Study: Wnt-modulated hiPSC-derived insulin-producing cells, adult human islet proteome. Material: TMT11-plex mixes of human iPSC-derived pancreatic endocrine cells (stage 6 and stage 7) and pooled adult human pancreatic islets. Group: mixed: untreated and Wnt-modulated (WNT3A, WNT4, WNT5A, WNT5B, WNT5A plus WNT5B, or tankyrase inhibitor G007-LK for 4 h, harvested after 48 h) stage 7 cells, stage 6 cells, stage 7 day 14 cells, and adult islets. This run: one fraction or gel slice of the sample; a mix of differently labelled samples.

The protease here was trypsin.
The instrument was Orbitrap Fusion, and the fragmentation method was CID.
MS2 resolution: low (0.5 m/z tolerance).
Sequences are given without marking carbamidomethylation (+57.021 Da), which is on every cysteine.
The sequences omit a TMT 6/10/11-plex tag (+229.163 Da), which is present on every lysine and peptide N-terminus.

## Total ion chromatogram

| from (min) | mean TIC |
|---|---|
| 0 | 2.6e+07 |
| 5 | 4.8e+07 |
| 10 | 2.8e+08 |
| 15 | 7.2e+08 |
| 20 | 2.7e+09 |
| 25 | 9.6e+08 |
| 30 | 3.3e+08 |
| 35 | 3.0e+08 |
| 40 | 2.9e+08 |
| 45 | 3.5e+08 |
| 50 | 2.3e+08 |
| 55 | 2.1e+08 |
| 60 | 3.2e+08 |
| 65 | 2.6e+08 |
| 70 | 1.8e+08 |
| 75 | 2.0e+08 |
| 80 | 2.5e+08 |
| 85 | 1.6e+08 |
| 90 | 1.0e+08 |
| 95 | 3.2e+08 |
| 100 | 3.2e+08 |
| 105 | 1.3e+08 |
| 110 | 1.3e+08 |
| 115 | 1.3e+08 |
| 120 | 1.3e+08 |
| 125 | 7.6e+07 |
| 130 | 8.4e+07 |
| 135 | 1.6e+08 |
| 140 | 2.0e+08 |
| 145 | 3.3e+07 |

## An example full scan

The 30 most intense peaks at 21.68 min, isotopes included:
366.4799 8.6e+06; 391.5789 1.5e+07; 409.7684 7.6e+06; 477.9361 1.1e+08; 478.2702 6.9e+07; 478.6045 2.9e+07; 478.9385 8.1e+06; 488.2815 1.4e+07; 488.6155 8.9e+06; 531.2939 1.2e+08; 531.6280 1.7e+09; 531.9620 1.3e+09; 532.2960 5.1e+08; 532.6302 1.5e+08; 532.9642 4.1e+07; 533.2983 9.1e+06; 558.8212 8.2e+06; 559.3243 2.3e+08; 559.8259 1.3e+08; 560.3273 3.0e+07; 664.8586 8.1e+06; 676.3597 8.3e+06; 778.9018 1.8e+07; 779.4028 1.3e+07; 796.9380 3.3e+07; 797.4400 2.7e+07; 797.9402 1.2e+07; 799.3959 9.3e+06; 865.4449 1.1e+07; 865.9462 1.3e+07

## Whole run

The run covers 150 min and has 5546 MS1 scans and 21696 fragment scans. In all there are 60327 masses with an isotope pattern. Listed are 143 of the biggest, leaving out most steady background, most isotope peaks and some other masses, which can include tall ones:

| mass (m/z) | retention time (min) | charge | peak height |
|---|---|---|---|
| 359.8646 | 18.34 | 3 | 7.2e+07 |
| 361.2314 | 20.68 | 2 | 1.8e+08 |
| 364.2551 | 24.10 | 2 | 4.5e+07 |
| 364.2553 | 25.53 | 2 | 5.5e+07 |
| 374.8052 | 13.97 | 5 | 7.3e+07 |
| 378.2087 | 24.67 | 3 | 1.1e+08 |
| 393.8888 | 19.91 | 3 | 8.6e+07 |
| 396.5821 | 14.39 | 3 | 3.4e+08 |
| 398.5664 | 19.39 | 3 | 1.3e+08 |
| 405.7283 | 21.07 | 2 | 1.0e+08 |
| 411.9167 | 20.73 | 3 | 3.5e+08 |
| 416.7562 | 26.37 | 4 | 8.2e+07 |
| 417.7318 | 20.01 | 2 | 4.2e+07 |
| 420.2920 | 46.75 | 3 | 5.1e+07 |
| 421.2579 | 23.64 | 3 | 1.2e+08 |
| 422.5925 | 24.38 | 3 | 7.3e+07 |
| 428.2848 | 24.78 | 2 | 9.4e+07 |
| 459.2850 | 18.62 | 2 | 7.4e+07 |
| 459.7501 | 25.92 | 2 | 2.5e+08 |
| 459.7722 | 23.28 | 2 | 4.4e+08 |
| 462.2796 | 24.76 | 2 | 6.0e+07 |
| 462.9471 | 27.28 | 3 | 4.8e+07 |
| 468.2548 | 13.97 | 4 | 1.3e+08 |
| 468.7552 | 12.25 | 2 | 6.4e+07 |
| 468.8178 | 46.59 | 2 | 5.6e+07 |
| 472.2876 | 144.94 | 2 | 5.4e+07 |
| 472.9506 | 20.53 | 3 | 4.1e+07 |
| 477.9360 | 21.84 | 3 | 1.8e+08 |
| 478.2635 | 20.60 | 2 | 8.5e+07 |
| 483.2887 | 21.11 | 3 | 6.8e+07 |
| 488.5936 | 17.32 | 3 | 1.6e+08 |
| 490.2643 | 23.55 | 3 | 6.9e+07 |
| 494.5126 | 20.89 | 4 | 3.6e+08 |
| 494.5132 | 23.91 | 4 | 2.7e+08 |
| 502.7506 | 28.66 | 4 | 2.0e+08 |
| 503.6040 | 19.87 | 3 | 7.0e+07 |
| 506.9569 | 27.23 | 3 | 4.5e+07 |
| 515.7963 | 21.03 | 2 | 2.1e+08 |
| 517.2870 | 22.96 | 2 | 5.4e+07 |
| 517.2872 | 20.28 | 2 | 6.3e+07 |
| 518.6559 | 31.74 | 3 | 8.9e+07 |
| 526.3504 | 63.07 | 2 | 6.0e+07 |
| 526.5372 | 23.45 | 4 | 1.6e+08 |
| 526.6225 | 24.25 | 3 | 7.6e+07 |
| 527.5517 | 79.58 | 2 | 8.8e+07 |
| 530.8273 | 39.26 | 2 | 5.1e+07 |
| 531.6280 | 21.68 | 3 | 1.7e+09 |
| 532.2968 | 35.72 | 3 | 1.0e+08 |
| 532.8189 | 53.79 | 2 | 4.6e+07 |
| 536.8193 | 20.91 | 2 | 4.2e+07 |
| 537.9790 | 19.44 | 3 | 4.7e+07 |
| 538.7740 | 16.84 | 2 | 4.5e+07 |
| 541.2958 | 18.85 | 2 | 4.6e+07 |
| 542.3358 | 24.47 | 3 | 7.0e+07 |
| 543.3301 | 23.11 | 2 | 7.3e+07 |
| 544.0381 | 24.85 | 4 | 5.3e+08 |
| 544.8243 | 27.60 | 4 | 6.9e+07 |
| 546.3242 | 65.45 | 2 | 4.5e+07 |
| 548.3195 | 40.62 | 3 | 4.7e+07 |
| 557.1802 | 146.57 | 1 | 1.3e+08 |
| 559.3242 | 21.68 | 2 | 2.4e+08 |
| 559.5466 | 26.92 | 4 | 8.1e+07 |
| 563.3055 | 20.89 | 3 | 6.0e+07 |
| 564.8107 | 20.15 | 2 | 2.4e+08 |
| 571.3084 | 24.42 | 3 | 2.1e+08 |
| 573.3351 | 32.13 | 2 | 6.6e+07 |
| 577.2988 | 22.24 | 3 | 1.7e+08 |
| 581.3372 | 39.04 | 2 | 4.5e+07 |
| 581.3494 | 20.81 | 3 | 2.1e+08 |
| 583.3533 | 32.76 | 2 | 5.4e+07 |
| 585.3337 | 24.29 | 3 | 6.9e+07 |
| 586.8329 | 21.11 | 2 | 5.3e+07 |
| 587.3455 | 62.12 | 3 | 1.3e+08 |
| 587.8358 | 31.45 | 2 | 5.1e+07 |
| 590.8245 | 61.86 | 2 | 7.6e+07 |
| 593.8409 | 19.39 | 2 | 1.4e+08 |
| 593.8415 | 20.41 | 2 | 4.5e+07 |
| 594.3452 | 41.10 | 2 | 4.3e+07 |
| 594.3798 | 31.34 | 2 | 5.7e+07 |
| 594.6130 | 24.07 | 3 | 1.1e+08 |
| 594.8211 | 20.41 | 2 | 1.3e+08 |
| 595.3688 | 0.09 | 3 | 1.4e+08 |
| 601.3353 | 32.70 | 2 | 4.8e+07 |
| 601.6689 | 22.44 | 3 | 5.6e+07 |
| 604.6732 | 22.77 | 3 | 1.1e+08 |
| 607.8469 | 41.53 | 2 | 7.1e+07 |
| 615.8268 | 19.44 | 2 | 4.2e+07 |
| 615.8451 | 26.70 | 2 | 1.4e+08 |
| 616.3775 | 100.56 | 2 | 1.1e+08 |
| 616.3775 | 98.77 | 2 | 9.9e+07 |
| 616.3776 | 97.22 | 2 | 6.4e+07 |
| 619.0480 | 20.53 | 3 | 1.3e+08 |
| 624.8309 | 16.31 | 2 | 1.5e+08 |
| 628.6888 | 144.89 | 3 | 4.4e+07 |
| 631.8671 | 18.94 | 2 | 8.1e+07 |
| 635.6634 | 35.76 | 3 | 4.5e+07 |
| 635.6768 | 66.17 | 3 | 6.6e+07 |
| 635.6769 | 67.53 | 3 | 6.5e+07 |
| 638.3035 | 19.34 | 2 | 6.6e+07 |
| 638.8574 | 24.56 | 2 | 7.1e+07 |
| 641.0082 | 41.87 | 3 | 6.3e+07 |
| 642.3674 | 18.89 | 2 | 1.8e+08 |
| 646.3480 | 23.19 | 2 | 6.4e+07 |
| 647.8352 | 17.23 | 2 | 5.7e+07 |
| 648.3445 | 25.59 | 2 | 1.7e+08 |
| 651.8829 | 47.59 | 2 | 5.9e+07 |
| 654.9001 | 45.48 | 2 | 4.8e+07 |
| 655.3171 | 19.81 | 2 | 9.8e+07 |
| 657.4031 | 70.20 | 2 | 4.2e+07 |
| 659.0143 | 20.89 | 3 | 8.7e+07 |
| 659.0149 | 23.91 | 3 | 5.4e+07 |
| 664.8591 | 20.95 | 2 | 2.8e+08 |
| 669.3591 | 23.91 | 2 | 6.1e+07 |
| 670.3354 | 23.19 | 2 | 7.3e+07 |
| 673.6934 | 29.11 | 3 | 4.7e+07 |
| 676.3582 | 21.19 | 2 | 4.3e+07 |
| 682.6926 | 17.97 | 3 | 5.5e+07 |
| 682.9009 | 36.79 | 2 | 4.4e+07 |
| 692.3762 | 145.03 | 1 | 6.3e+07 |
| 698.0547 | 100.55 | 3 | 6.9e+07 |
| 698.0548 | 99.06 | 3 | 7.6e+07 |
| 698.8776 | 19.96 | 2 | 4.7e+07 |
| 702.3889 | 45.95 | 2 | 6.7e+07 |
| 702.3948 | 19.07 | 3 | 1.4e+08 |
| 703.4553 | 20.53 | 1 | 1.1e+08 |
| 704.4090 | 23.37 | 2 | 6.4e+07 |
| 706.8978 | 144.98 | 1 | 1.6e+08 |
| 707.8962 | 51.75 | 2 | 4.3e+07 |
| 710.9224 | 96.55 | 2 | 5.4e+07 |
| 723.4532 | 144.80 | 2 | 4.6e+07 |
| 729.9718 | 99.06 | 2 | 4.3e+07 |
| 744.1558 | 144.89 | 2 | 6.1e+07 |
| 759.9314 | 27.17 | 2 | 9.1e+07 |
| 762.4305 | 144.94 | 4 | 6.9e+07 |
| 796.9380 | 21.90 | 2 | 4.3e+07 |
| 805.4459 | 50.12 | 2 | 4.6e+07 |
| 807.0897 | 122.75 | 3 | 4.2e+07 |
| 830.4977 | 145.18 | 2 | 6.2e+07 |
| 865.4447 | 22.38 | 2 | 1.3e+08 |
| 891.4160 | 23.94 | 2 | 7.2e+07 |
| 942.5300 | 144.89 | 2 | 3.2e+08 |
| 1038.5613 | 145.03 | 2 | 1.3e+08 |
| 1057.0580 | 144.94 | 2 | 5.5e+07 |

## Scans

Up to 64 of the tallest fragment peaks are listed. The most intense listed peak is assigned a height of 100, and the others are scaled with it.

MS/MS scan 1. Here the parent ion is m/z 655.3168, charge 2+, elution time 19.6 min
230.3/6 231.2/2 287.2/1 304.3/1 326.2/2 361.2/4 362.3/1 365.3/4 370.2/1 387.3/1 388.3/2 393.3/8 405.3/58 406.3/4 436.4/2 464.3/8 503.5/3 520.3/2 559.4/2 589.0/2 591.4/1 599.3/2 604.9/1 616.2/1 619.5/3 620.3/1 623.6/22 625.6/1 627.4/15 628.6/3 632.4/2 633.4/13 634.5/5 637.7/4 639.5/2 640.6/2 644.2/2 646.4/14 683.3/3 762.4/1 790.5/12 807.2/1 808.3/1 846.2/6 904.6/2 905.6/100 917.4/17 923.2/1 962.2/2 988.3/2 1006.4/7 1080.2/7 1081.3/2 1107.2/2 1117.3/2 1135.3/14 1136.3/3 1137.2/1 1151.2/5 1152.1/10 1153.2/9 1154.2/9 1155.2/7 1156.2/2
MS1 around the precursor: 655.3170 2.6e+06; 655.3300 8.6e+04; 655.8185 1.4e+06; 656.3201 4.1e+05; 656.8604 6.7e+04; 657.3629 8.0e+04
Peptide call: YAYYDTER
Conf.: 99%
Other possibilities: nothing close
From: Eukaryotic translation initiation factor 3 subunit F (EIF3F, O00303)
Fragment assignments:
230.3/6(?) 231.2/2(?) 287.2/1(?) 304.3/1(?) 326.2/2(?) 361.2/4(?) 362.3/1(?) 365.3/4(a1) 370.2/1(?) 387.3/1(?) 388.3/2(y3-NH3) 393.3/8(b1) 405.3/58(y3) 406.3/4(y3 iso1) 436.4/2(?) 464.3/8(b2) 503.5/3(?) 520.3/2(y4) 559.4/2(?) 589.0/2(?) 591.4/1(?) 599.3/2(a3) 604.9/1(?) 616.2/1(?) 619.5/3(?) 620.3/1(?) 623.6/22(?) 625.6/1(?) 627.4/15(b3) 628.6/3(?) 632.4/2(?) 633.4/13(?) 634.5/5(?) 637.7/4(?) 639.5/2(?) 640.6/2(?) 644.2/2(?) 646.4/14(precursor-H2O++) 683.3/3(y5) 762.4/1(?) 790.5/12(b4) 807.2/1(?) 808.3/1(?) 846.2/6(y6) 904.6/2(?) 905.6/100(b5) 917.4/17(y7) 923.2/1(?) 962.2/2(?) 988.3/2(b6-H2O) 1006.4/7(b6) 1080.2/7(?) 1081.3/2(?) 1107.2/2(?) 1117.3/2(b7-H2O) 1135.3/14(b7) 1136.3/3(b7 iso1) 1137.2/1(?) 1151.2/5(?) 1152.1/10(?) 1153.2/9(?) 1154.2/9(?) 1155.2/7(?) 1156.2/2(?)

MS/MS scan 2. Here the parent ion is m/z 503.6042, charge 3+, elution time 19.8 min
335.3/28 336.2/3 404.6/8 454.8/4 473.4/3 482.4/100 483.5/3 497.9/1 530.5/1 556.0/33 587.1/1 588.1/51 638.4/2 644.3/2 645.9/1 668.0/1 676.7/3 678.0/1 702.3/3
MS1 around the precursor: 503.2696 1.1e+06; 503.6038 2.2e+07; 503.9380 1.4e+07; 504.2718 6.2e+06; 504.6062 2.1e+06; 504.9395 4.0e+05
Peptide call: M[+15.9949]LPDKDCR
Conf.: 98%
Other possibilities: nothing close
From: Cofilin-1 (CFL1, P23528)
Fragment assignments:
335.3/28(y2) 336.2/3(?) 404.6/8(?) 454.8/4(?) 473.4/3(?) 482.4/100(?) 483.5/3(?) 497.9/1(?) 530.5/1(?) 556.0/33(?) 587.1/1(?) 588.1/51(b6++) 638.4/2(?) 644.3/2(?) 645.9/1(?) 668.0/1(?) 676.7/3(?) 678.0/1(?) 702.3/3(b4)

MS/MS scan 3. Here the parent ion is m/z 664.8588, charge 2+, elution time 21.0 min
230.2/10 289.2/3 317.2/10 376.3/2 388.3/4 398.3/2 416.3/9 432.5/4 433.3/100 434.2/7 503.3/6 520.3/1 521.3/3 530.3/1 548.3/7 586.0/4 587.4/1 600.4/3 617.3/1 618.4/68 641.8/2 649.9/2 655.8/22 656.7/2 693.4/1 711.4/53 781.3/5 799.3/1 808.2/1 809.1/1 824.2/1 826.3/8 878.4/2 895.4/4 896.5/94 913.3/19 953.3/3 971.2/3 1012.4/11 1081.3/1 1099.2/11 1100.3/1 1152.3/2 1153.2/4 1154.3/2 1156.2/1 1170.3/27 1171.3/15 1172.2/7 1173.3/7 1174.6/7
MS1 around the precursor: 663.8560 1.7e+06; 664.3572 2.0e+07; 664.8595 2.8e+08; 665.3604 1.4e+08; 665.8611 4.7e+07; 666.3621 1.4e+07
Peptide call: SVSDYDGK
Conf.: 99%
Other possibilities: nothing close
From: Protein disulfide-isomerase (P4HB, P07237)
Fragment assignments:
230.2/10(?) 289.2/3(a1) 317.2/10(b1) 376.3/2(y1) 388.3/4(a2) 398.3/2(?) 416.3/9(b2) 432.5/4(?) 433.3/100(y2) 434.2/7(y2 iso1) 503.3/6(b3) 520.3/1(?) 521.3/3(?) 530.3/1(?) 548.3/7(y3) 586.0/4(?) 587.4/1(?) 600.4/3(b4-H2O) 617.3/1(?) 618.4/68(b4) 641.8/2(?) 649.9/2(?) 655.8/22(precursor-H2O++) 656.7/2(?) 693.4/1(?) 711.4/53(y4) 781.3/5(b5) 799.3/1(?) 808.2/1(?) 809.1/1(?) 824.2/1(?) 826.3/8(y5) 878.4/2(b6-H2O) 895.4/4(y6-H2O) 896.5/94(b6) 913.3/19(y6) 953.3/3(?) 971.2/3(?) 1012.4/11(y7) 1081.3/1(?) 1099.2/11(?) 1100.3/1(?) 1152.3/2(?) 1153.2/4(?) 1154.3/2(?) 1156.2/1(?) 1170.3/27(?) 1171.3/15(?) 1172.2/7(?) 1173.3/7(?) 1174.6/7(?)

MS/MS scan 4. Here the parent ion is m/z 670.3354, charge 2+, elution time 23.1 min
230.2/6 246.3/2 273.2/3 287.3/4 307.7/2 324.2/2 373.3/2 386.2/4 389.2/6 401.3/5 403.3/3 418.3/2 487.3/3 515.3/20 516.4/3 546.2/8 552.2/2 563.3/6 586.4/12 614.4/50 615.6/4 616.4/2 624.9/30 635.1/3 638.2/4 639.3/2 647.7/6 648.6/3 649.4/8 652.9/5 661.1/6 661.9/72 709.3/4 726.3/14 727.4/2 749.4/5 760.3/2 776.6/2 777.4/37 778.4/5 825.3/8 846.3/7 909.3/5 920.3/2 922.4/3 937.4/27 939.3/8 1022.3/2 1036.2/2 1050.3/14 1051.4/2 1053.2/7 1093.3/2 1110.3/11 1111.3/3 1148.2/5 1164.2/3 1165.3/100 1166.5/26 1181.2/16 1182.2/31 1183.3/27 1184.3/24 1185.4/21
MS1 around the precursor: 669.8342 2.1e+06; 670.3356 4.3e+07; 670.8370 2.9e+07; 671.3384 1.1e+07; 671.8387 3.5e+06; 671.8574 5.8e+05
Peptide call: GNNVYCLDR
Conf.: 99%
Other possibilities: nothing close
From: Coatomer subunit alpha (COPA, P53621)
Fragment assignments:
230.2/6(?) 246.3/2(?) 273.2/3(?) 287.3/4(b1) 307.7/2(?) 324.2/2(?) 373.3/2(a2) 386.2/4(y3-NH3) 389.2/6(?) 401.3/5(b2) 403.3/3(y3) 418.3/2(?) 487.3/3(a3) 515.3/20(b3) 516.4/3(b3 iso1) 546.2/8(y4-NH3) 552.2/2(?) 563.3/6(y4) 586.4/12(a4) 614.4/50(b4) 615.6/4(?) 616.4/2(?) 624.9/30(?) 635.1/3(?) 638.2/4(?) 639.3/2(?) 647.7/6(?) 648.6/3(?) 649.4/8(?) 652.9/5(?) 661.1/6(?) 661.9/72(?) 709.3/4(y5-NH3) 726.3/14(y5) 727.4/2(y5 iso1) 749.4/5(a5) 760.3/2(b5-NH3) 776.6/2(?) 777.4/37(b5) 778.4/5(b5 iso1) 825.3/8(y6) 846.3/7(?) 909.3/5(?) 920.3/2(b6-NH3) 922.4/3(y7-NH3) 937.4/27(b6) 939.3/8(y7) 1022.3/2(?) 1036.2/2(?) 1050.3/14(b7) 1051.4/2(b7 iso1) 1053.2/7(?) 1093.3/2(?) 1110.3/11(?) 1111.3/3(?) 1148.2/5(?) 1164.2/3(?) 1165.3/100(b8) 1166.5/26(?) 1181.2/16(?) 1182.2/31(?) 1183.3/27(?) 1184.3/24(?) 1185.4/21(?)

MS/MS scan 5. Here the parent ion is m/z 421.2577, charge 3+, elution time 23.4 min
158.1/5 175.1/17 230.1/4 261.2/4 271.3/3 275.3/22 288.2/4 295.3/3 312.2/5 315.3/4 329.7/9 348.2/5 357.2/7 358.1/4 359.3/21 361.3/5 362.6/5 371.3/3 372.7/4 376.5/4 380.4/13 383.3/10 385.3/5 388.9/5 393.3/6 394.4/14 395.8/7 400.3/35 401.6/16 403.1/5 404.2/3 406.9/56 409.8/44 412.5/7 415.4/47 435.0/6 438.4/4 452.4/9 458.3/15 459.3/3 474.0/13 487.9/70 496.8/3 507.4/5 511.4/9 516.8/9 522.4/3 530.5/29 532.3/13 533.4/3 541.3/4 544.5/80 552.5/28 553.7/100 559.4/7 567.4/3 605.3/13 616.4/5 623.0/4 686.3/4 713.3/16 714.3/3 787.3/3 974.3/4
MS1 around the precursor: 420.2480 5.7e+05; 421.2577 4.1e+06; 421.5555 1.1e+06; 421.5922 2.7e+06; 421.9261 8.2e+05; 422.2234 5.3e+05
Peptide call: YRPGTVALR
Conf.: 99%
Other possibilities: nothing close
From: Histone H3.3 (H3-3A, P84243) (or a close relative)
Fragment assignments:
158.1/5(y1-NH3) 175.1/17(y1) 230.1/4(?) 261.2/4(?) 271.3/3(?) 275.3/22(b2++) 288.2/4(y2) 295.3/3(?) 312.2/5(?) 315.3/4(?) 329.7/9(?) 348.2/5(?) 357.2/7(y7++) 358.1/4(?) 359.3/21(y3) 361.3/5(?) 362.6/5(?) 371.3/3(?) 372.7/4(?) 376.5/4(?) 380.4/13(?) 383.3/10(?) 385.3/5(?) 388.9/5(?) 393.3/6(b1) 394.4/14(?) 395.8/7(?) 400.3/35(?) 401.6/16(?) 403.1/5(?) 404.2/3(?) 406.9/56(?) 409.8/44(?) 412.5/7(?) 415.4/47(precursor-H2O+++) 435.0/6(?) 438.4/4(?) 452.4/9(b6++) 458.3/15(y4) 459.3/3(y4 iso1) 474.0/13(?) 487.9/70(b7++) 496.8/3(?) 507.4/5(?) 511.4/9(?) 516.8/9(?) 522.4/3(?) 530.5/29(?) 532.3/13(b2-NH3) 533.4/3(b2-NH3 iso1) 541.3/4(?) 544.5/80(b8++) 552.5/28(?) 553.7/100(?) 559.4/7(y5) 567.4/3(?) 605.3/13(?) 616.4/5(y6) 623.0/4(?) 686.3/4(?) 713.3/16(y7) 714.3/3(y7 iso1) 787.3/3(?) 974.3/4(?)

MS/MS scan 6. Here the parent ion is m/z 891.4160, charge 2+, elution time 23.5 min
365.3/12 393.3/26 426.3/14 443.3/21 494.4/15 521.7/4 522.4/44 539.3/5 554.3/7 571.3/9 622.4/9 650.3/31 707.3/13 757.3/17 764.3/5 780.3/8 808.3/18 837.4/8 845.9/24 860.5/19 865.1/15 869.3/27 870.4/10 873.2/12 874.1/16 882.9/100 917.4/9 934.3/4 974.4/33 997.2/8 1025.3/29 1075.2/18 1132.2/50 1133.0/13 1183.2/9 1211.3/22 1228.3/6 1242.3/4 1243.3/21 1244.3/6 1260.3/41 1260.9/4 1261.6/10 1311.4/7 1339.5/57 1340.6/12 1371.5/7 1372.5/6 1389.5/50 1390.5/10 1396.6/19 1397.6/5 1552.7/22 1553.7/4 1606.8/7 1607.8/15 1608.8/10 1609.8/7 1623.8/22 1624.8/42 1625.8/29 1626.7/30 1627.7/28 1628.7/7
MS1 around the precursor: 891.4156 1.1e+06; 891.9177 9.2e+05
Peptide call: YEQGTGCWQGPNR
Conf.: 99%
Other possibilities: nothing close
From: Glucosidase 2 subunit beta (PRKCSH, P14314)
Fragment assignments:
365.3/12(a1) 393.3/26(b1) 426.3/14(y4-NH3) 443.3/21(y4) 494.4/15(a2) 521.7/4(?) 522.4/44(b2) 539.3/5(?) 554.3/7(y5-NH3) 571.3/9(y5) 622.4/9(a3) 650.3/31(b3) 707.3/13(b4) 757.3/17(y6) 764.3/5(?) 780.3/8(a5) 808.3/18(b5) 837.4/8(a6) 845.9/24(?) 860.5/19(?) 865.1/15(?) 869.3/27(?) 870.4/10(?) 873.2/12(?) 874.1/16(?) 882.9/100(?) 917.4/9(y7) 934.3/4(?) 974.4/33(y8) 997.2/8(?) 1025.3/29(b7) 1075.2/18(y9) 1132.2/50(y10) 1133.0/13(y10 iso1) 1183.2/9(?) 1211.3/22(b8) 1228.3/6(?) 1242.3/4(y11-H2O) 1243.3/21(?) 1244.3/6(?) 1260.3/41(y11) 1260.9/4(?) 1261.6/10(?) 1311.4/7(a9) 1339.5/57(b9) 1340.6/12(b9 iso1) 1371.5/7(y12-H2O) 1372.5/6(?) 1389.5/50(y12) 1390.5/10(y12 iso1) 1396.6/19(b10) 1397.6/5(b10 iso1) 1552.7/22(?) 1553.7/4(?) 1606.8/7(?) 1607.8/15(b12) 1608.8/10(b12 iso1) 1609.8/7(?) 1623.8/22(?) 1624.8/42(?) 1625.8/29(?) 1626.7/30(?) 1627.7/28(?) 1628.7/7(?)

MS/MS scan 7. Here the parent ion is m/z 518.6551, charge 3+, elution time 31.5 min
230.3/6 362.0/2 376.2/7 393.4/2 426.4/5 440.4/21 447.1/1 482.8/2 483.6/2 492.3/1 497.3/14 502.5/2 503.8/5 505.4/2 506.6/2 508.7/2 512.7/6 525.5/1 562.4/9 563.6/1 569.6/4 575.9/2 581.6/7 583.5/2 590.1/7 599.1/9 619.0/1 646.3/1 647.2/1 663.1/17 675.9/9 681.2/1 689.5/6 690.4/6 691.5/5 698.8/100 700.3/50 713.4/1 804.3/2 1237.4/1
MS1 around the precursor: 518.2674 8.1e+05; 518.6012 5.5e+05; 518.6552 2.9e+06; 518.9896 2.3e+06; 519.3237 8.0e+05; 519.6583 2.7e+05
Peptide call: YKELGEK
Conf.: 99%
Other possibilities: nothing close
From: Protein disulfide-isomerase A3 (PDIA3, P30101)
Fragment assignments:
230.3/6(?) 362.0/2(?) 376.2/7(?) 393.4/2(?) 426.4/5(?) 440.4/21(b3++) 447.1/1(?) 482.8/2(?) 483.6/2(?) 492.3/1(?) 497.3/14(b4++) 502.5/2(?) 503.8/5(?) 505.4/2(y2) 506.6/2(?) 508.7/2(?) 512.7/6(precursor-H2O+++) 525.5/1(?) 562.4/9(y3) 563.6/1(y3 iso1) 569.6/4(?) 575.9/2(?) 581.6/7(?) 583.5/2(?) 590.1/7(b6++) 599.1/9(?) 619.0/1(?) 646.3/1(?) 647.2/1(?) 663.1/17(?) 675.9/9(?) 681.2/1(?) 689.5/6(?) 690.4/6(?) 691.5/5(?) 698.8/100(?) 700.3/50(?) 713.4/1(?) 804.3/2(?) 1237.4/1(?)

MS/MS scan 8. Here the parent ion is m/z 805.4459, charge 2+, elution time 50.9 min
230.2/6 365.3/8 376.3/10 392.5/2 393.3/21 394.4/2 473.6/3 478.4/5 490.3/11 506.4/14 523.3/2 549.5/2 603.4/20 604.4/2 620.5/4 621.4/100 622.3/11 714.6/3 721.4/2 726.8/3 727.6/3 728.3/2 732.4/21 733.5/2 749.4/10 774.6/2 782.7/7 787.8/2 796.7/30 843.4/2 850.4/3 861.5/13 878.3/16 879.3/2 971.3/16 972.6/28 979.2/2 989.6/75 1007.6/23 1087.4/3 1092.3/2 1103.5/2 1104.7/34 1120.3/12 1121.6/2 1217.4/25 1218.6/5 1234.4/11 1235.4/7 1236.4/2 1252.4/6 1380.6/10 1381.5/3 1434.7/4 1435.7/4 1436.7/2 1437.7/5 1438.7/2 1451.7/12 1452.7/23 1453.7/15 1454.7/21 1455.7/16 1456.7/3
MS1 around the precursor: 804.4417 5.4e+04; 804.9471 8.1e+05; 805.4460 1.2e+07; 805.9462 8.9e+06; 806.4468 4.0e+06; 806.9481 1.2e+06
Peptide call: YIDQEELNK
Conf.: 99%
Other possibilities: nothing close
From: Heat shock protein HSP 90-alpha (HSP90AA1, P07900) (or a close relative)
Fragment assignments:
230.2/6(?) 365.3/8(a1) 376.3/10(y1) 392.5/2(?) 393.3/21(b1) 394.4/2(b1 iso1) 473.6/3(?) 478.4/5(a2) 490.3/11(y2) 506.4/14(b2) 523.3/2(?) 549.5/2(?) 603.4/20(y3 or b3-H2O) 604.4/2(?) 620.5/4(?) 621.4/100(b3) 622.3/11(b3 iso1) 714.6/3(y4-H2O) 721.4/2(?) 726.8/3(?) 727.6/3(?) 728.3/2(?) 732.4/21(y4 or b4-NH3) 733.5/2(?) 749.4/10(b4) 774.6/2(?) 782.7/7(?) 787.8/2(?) 796.7/30(precursor-H2O++) 843.4/2(y5-H2O) 850.4/3(a5) 861.5/13(y5) 878.3/16(b5) 879.3/2(b5 iso1) 971.3/16(?) 972.6/28(y6-NH3) 979.2/2(?) 989.6/75(y6) 1007.6/23(b6) 1087.4/3(?) 1092.3/2(?) 1103.5/2(b7-NH3) 1104.7/34(y7) 1120.3/12(?) 1121.6/2(?) 1217.4/25(y8 or b8-NH3) 1218.6/5(?) 1234.4/11(b8) 1235.4/7(b8 iso1) 1236.4/2(?) 1252.4/6(?) 1380.6/10(?) 1381.5/3(?) 1434.7/4(?) 1435.7/4(?) 1436.7/2(?) 1437.7/5(?) 1438.7/2(?) 1451.7/12(?) 1452.7/23(?) 1453.7/15(?) 1454.7/21(?) 1455.7/16(?) 1456.7/3(?)

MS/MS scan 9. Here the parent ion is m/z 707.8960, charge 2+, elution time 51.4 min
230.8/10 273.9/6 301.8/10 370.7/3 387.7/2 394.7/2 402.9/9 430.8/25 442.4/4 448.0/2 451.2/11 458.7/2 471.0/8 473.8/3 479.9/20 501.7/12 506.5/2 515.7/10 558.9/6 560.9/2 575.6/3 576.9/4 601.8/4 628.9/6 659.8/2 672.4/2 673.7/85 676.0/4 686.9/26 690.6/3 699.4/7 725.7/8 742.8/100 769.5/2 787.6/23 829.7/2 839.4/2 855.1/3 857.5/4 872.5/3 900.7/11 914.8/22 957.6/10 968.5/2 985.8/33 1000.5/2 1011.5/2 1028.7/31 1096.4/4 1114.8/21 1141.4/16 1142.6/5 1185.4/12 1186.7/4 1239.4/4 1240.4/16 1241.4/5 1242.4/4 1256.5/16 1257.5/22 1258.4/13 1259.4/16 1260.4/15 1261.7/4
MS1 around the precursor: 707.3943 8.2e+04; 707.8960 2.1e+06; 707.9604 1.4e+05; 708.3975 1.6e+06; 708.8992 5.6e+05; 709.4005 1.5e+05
Peptide call: AEAGDNLGALVR
Conf.: 99%
Other possibilities: nothing close
From: Elongation factor Tu, mitochondrial (TUFM, P49411)
Fragment assignments:
230.8/10(?) 273.9/6(?) 301.8/10(?) 370.7/3(?) 387.7/2(?) 394.7/2(?) 402.9/9(?) 430.8/25(?) 442.4/4(?) 448.0/2(?) 451.2/11(?) 458.7/2(y4) 471.0/8(?) 473.8/3(?) 479.9/20(?) 501.7/12(b3) 506.5/2(?) 515.7/10(y5) 558.9/6(?) 560.9/2(?) 575.6/3(?) 576.9/4(?) 601.8/4(?) 628.9/6(?) 659.8/2(?) 672.4/2(?) 673.7/85(b5) 676.0/4(?) 686.9/26(?) 690.6/3(?) 699.4/7(?) 725.7/8(y7-NH3) 742.8/100(y7) 769.5/2(b6-H2O) 787.6/23(b6) 829.7/2(?) 839.4/2(?) 855.1/3(?) 857.5/4(?) 872.5/3(?) 900.7/11(b7) 914.8/22(y9) 957.6/10(b8) 968.5/2(?) 985.8/33(y10) 1000.5/2(?) 1011.5/2(?) 1028.7/31(b9) 1096.4/4(?) 1114.8/21(y11) 1141.4/16(?) 1142.6/5(?) 1185.4/12(?) 1186.7/4(?) 1239.4/4(?) 1240.4/16(?) 1241.4/5(?) 1242.4/4(?) 1256.5/16(?) 1257.5/22(?) 1258.4/13(?) 1259.4/16(?) 1260.4/15(?) 1261.7/4(?)

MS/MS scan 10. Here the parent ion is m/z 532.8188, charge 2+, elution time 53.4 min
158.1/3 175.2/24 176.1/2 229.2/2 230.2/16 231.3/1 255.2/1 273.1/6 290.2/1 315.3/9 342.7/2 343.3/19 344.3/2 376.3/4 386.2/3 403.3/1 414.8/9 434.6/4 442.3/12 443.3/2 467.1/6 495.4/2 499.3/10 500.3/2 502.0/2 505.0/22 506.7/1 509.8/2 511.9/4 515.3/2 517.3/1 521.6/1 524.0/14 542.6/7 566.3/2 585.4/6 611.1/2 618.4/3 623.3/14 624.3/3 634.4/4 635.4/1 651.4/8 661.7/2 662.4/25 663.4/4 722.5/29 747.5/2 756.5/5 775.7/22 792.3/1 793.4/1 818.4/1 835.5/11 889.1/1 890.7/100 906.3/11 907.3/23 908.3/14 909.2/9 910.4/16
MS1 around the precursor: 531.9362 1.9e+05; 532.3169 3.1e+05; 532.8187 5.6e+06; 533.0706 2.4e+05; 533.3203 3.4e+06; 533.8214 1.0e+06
Peptide call: LVGYLDR
Conf.: 99%
Other possibilities: nothing close
From: Prosaposin (PSAP, P07602)
Fragment assignments:
158.1/3(y1-NH3) 175.2/24(y1) 176.1/2(?) 229.2/2(?) 230.2/16(?) 231.3/1(?) 255.2/1(?) 273.1/6(y2-NH3) 290.2/1(?) 315.3/9(a1) 342.7/2(?) 343.3/19(b1) 344.3/2(?) 376.3/4(?) 386.2/3(y3-NH3) 403.3/1(?) 414.8/9(?) 434.6/4(?) 442.3/12(b2) 443.3/2(b2 iso1) 467.1/6(?) 495.4/2(?) 499.3/10(b3) 500.3/2(b3 iso1) 502.0/2(?) 505.0/22(?) 506.7/1(?) 509.8/2(?) 511.9/4(?) 515.3/2(?) 517.3/1(?) 521.6/1(?) 524.0/14(precursor-H2O++) 542.6/7(?) 566.3/2(?) 585.4/6(?) 611.1/2(?) 618.4/3(?) 623.3/14(y5) 624.3/3(y5 iso1) 634.4/4(a4) 635.4/1(?) 651.4/8(?) 661.7/2(?) 662.4/25(b4) 663.4/4(b4 iso1) 722.5/29(y6) 747.5/2(a5) 756.5/5(?) 775.7/22(b5) 792.3/1(?) 793.4/1(?) 818.4/1(?) 835.5/11(?) 889.1/1(?) 890.7/100(b6) 906.3/11(?) 907.3/23(?) 908.3/14(?) 909.2/9(?) 910.4/16(?)

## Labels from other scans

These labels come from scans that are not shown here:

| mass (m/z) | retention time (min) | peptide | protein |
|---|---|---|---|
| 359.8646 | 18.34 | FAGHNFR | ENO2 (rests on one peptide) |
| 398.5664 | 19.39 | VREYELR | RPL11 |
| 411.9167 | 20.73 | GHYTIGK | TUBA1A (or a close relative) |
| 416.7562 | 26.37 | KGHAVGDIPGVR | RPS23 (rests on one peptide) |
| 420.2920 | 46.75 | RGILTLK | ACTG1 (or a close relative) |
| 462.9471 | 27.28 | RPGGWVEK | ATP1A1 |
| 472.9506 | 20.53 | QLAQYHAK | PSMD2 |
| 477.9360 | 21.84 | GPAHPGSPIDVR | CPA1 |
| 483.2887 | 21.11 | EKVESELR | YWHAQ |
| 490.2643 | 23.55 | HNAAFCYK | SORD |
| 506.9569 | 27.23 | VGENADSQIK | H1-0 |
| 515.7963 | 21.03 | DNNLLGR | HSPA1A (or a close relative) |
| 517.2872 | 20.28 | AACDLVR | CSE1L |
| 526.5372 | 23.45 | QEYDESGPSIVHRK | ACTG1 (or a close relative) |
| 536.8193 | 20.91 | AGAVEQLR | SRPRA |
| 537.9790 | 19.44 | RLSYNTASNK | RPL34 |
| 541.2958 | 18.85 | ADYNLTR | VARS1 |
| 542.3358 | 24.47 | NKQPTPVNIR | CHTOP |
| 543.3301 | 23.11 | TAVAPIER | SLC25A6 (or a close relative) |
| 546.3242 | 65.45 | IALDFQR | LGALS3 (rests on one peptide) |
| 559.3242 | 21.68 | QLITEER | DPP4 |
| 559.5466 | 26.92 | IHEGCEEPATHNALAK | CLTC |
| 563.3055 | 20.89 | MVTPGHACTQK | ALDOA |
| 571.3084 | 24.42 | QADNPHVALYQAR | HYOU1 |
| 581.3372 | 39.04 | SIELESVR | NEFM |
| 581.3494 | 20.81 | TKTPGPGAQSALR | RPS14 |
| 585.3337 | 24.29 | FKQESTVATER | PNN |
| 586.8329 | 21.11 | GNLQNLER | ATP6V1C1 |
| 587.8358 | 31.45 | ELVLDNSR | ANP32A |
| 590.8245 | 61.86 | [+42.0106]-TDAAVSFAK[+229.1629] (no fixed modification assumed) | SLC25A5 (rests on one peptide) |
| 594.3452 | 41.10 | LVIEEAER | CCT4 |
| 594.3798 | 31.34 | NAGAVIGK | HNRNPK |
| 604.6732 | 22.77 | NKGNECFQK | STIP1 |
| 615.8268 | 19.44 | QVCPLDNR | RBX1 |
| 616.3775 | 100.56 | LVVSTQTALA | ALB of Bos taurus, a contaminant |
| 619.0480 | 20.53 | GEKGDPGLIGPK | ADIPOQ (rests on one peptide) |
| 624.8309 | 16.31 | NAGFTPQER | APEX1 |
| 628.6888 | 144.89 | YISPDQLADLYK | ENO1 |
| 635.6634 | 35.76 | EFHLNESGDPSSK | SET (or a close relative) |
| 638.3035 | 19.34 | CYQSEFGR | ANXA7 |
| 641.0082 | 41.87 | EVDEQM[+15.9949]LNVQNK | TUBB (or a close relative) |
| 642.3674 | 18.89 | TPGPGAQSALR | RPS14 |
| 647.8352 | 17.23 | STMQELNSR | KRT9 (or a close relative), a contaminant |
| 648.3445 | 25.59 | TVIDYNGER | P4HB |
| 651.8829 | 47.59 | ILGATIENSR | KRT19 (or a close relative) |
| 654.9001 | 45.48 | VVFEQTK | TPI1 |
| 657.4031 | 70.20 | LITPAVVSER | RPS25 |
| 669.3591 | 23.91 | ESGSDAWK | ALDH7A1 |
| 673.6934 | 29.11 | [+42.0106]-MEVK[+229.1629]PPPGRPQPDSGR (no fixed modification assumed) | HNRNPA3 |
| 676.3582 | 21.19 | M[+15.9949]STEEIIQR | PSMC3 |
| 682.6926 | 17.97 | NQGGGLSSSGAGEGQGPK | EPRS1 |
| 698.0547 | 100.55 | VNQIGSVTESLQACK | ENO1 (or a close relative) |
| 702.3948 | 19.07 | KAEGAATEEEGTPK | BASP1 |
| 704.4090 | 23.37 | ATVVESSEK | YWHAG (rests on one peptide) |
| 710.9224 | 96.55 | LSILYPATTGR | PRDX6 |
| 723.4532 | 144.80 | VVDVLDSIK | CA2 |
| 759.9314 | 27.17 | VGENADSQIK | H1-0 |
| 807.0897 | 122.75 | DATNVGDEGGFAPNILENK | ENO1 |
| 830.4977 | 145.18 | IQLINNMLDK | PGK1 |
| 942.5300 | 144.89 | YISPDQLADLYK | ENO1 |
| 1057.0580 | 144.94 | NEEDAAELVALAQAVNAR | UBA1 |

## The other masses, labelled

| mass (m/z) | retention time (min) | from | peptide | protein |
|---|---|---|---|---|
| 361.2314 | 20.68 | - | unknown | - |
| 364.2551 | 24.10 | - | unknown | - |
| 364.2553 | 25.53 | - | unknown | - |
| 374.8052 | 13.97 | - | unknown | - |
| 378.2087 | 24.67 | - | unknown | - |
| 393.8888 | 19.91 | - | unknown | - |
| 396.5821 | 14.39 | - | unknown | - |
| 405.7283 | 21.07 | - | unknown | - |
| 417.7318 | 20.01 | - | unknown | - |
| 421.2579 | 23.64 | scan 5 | YRPGTVALR | H3-3A (or a close relative) |
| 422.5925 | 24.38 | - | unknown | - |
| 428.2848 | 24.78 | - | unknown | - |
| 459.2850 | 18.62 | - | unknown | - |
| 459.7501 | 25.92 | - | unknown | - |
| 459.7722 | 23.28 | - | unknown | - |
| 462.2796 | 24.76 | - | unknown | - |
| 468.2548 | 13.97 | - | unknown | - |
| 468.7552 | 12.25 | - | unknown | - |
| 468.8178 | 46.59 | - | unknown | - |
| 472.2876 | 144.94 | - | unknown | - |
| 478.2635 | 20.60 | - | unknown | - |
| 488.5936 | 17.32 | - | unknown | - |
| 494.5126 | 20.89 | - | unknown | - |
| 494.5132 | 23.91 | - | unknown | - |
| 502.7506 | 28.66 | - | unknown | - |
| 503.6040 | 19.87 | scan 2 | M[+15.9949]LPDKDCR | CFL1 |
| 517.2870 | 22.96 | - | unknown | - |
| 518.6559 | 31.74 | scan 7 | YKELGEK | PDIA3 |
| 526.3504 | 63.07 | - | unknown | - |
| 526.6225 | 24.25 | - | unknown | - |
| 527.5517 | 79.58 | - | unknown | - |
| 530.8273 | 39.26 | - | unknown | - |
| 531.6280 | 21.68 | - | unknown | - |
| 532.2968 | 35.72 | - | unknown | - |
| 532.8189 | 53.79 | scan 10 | LVGYLDR | PSAP |
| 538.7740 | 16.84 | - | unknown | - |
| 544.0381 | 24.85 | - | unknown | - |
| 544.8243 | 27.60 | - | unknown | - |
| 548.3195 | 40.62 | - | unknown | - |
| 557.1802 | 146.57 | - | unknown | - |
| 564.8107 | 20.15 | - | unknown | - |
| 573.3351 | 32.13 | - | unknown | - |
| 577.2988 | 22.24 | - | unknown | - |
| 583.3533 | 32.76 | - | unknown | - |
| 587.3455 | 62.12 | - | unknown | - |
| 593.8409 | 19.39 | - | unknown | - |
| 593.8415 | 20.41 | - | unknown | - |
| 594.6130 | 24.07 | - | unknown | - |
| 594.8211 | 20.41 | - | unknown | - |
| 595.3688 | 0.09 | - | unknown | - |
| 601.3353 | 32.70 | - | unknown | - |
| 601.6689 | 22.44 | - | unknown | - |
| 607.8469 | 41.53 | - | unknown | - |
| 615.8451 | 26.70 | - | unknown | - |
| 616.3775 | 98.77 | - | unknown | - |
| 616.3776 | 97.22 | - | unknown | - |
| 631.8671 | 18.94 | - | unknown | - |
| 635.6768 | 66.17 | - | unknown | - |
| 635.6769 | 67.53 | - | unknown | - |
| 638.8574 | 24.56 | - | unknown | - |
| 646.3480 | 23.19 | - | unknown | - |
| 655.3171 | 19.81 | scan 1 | YAYYDTER | EIF3F |
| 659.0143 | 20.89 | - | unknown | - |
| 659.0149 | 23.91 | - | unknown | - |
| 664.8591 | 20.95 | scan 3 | SVSDYDGK | P4HB |
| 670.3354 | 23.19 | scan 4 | GNNVYCLDR | COPA |
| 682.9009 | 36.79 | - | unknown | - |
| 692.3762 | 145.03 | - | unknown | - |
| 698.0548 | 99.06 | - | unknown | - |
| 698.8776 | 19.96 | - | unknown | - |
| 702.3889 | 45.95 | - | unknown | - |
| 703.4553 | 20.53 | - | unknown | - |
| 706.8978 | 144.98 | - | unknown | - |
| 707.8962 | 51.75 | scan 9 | AEAGDNLGALVR | TUFM |
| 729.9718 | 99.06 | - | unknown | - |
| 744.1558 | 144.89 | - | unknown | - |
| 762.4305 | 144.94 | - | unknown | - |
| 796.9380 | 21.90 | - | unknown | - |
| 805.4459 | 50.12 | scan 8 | YIDQEELNK | HSP90AA1 (or a close relative) |
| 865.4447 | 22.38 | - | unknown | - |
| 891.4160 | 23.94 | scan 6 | YEQGTGCWQGPNR | PRKCSH |
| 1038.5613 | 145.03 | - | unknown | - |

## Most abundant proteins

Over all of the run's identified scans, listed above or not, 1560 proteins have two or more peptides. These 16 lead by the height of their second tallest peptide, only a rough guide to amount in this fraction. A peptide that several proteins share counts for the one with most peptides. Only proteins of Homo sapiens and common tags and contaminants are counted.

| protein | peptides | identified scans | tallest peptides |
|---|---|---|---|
| Small ribosomal subunit protein uS11 (RPS14, P62263) | 3 | 4 | 2.1e+08 1.8e+08 2.3e+05 |
| Protein disulfide-isomerase (P4HB, P07237) | 10 | 13 | 2.8e+08 1.7e+08 3.9e+07 |
| Tubulin alpha-1A chain (TUBA1A, Q71U36) (or a close relative) | 9 | 26 | 3.5e+08 1.3e+08 8.4e+07 |
| Albumin (ALB, P02769, Bos taurus), a common contaminant | 31 | 50 | 1.1e+08 1.1e+08 3.5e+07 |
| Alpha-enolase (ENO1, P06733) | 10 | 32 | 3.2e+08 6.9e+07 4.2e+07 |
| Actin, cytoplasmic 2 (ACTG1, P63261) (or a close relative) | 18 | 36 | 1.6e+08 5.1e+07 3.1e+07 |
| Triosephosphate isomerase (TPI1, P60174) | 6 | 15 | 3.8e+08 4.8e+07 6.5e+06 |
| Cofilin-1 (CFL1, P23528) | 3 | 4 | 7.0e+07 4.5e+07 8.6e+06 |
| Heat shock 70 kDa protein 1A (HSPA1A, P0DMV8) | 6 | 7 | 2.1e+08 3.9e+07 2.2e+07 |
| Keratin, type I cytoskeletal 19 (KRT19, P08727) | 8 | 12 | 5.9e+07 3.7e+07 3.1e+07 |
| Peroxiredoxin-6 (PRDX6, P30041) | 3 | 6 | 5.4e+07 3.6e+07 3.0e+07 |
| Histone H2B type 1-D (H2BC5, P58876) (or a close relative) | 6 | 8 | 3.8e+07 3.5e+07 9.8e+06 |
| Albumin (ALB, P02768) | 11 | 13 | 3.4e+07 3.3e+07 1.5e+07 |
| Protein SET (SET, Q01105) | 5 | 5 | 4.5e+07 3.2e+07 4.2e+06 |
| Tubulin beta chain (TUBB, P07437) | 12 | 33 | 6.3e+07 2.7e+07 1.6e+07 |
| Filamin-A (FLNA, P21333) | 18 | 21 | 5.1e+07 2.7e+07 1.1e+07 |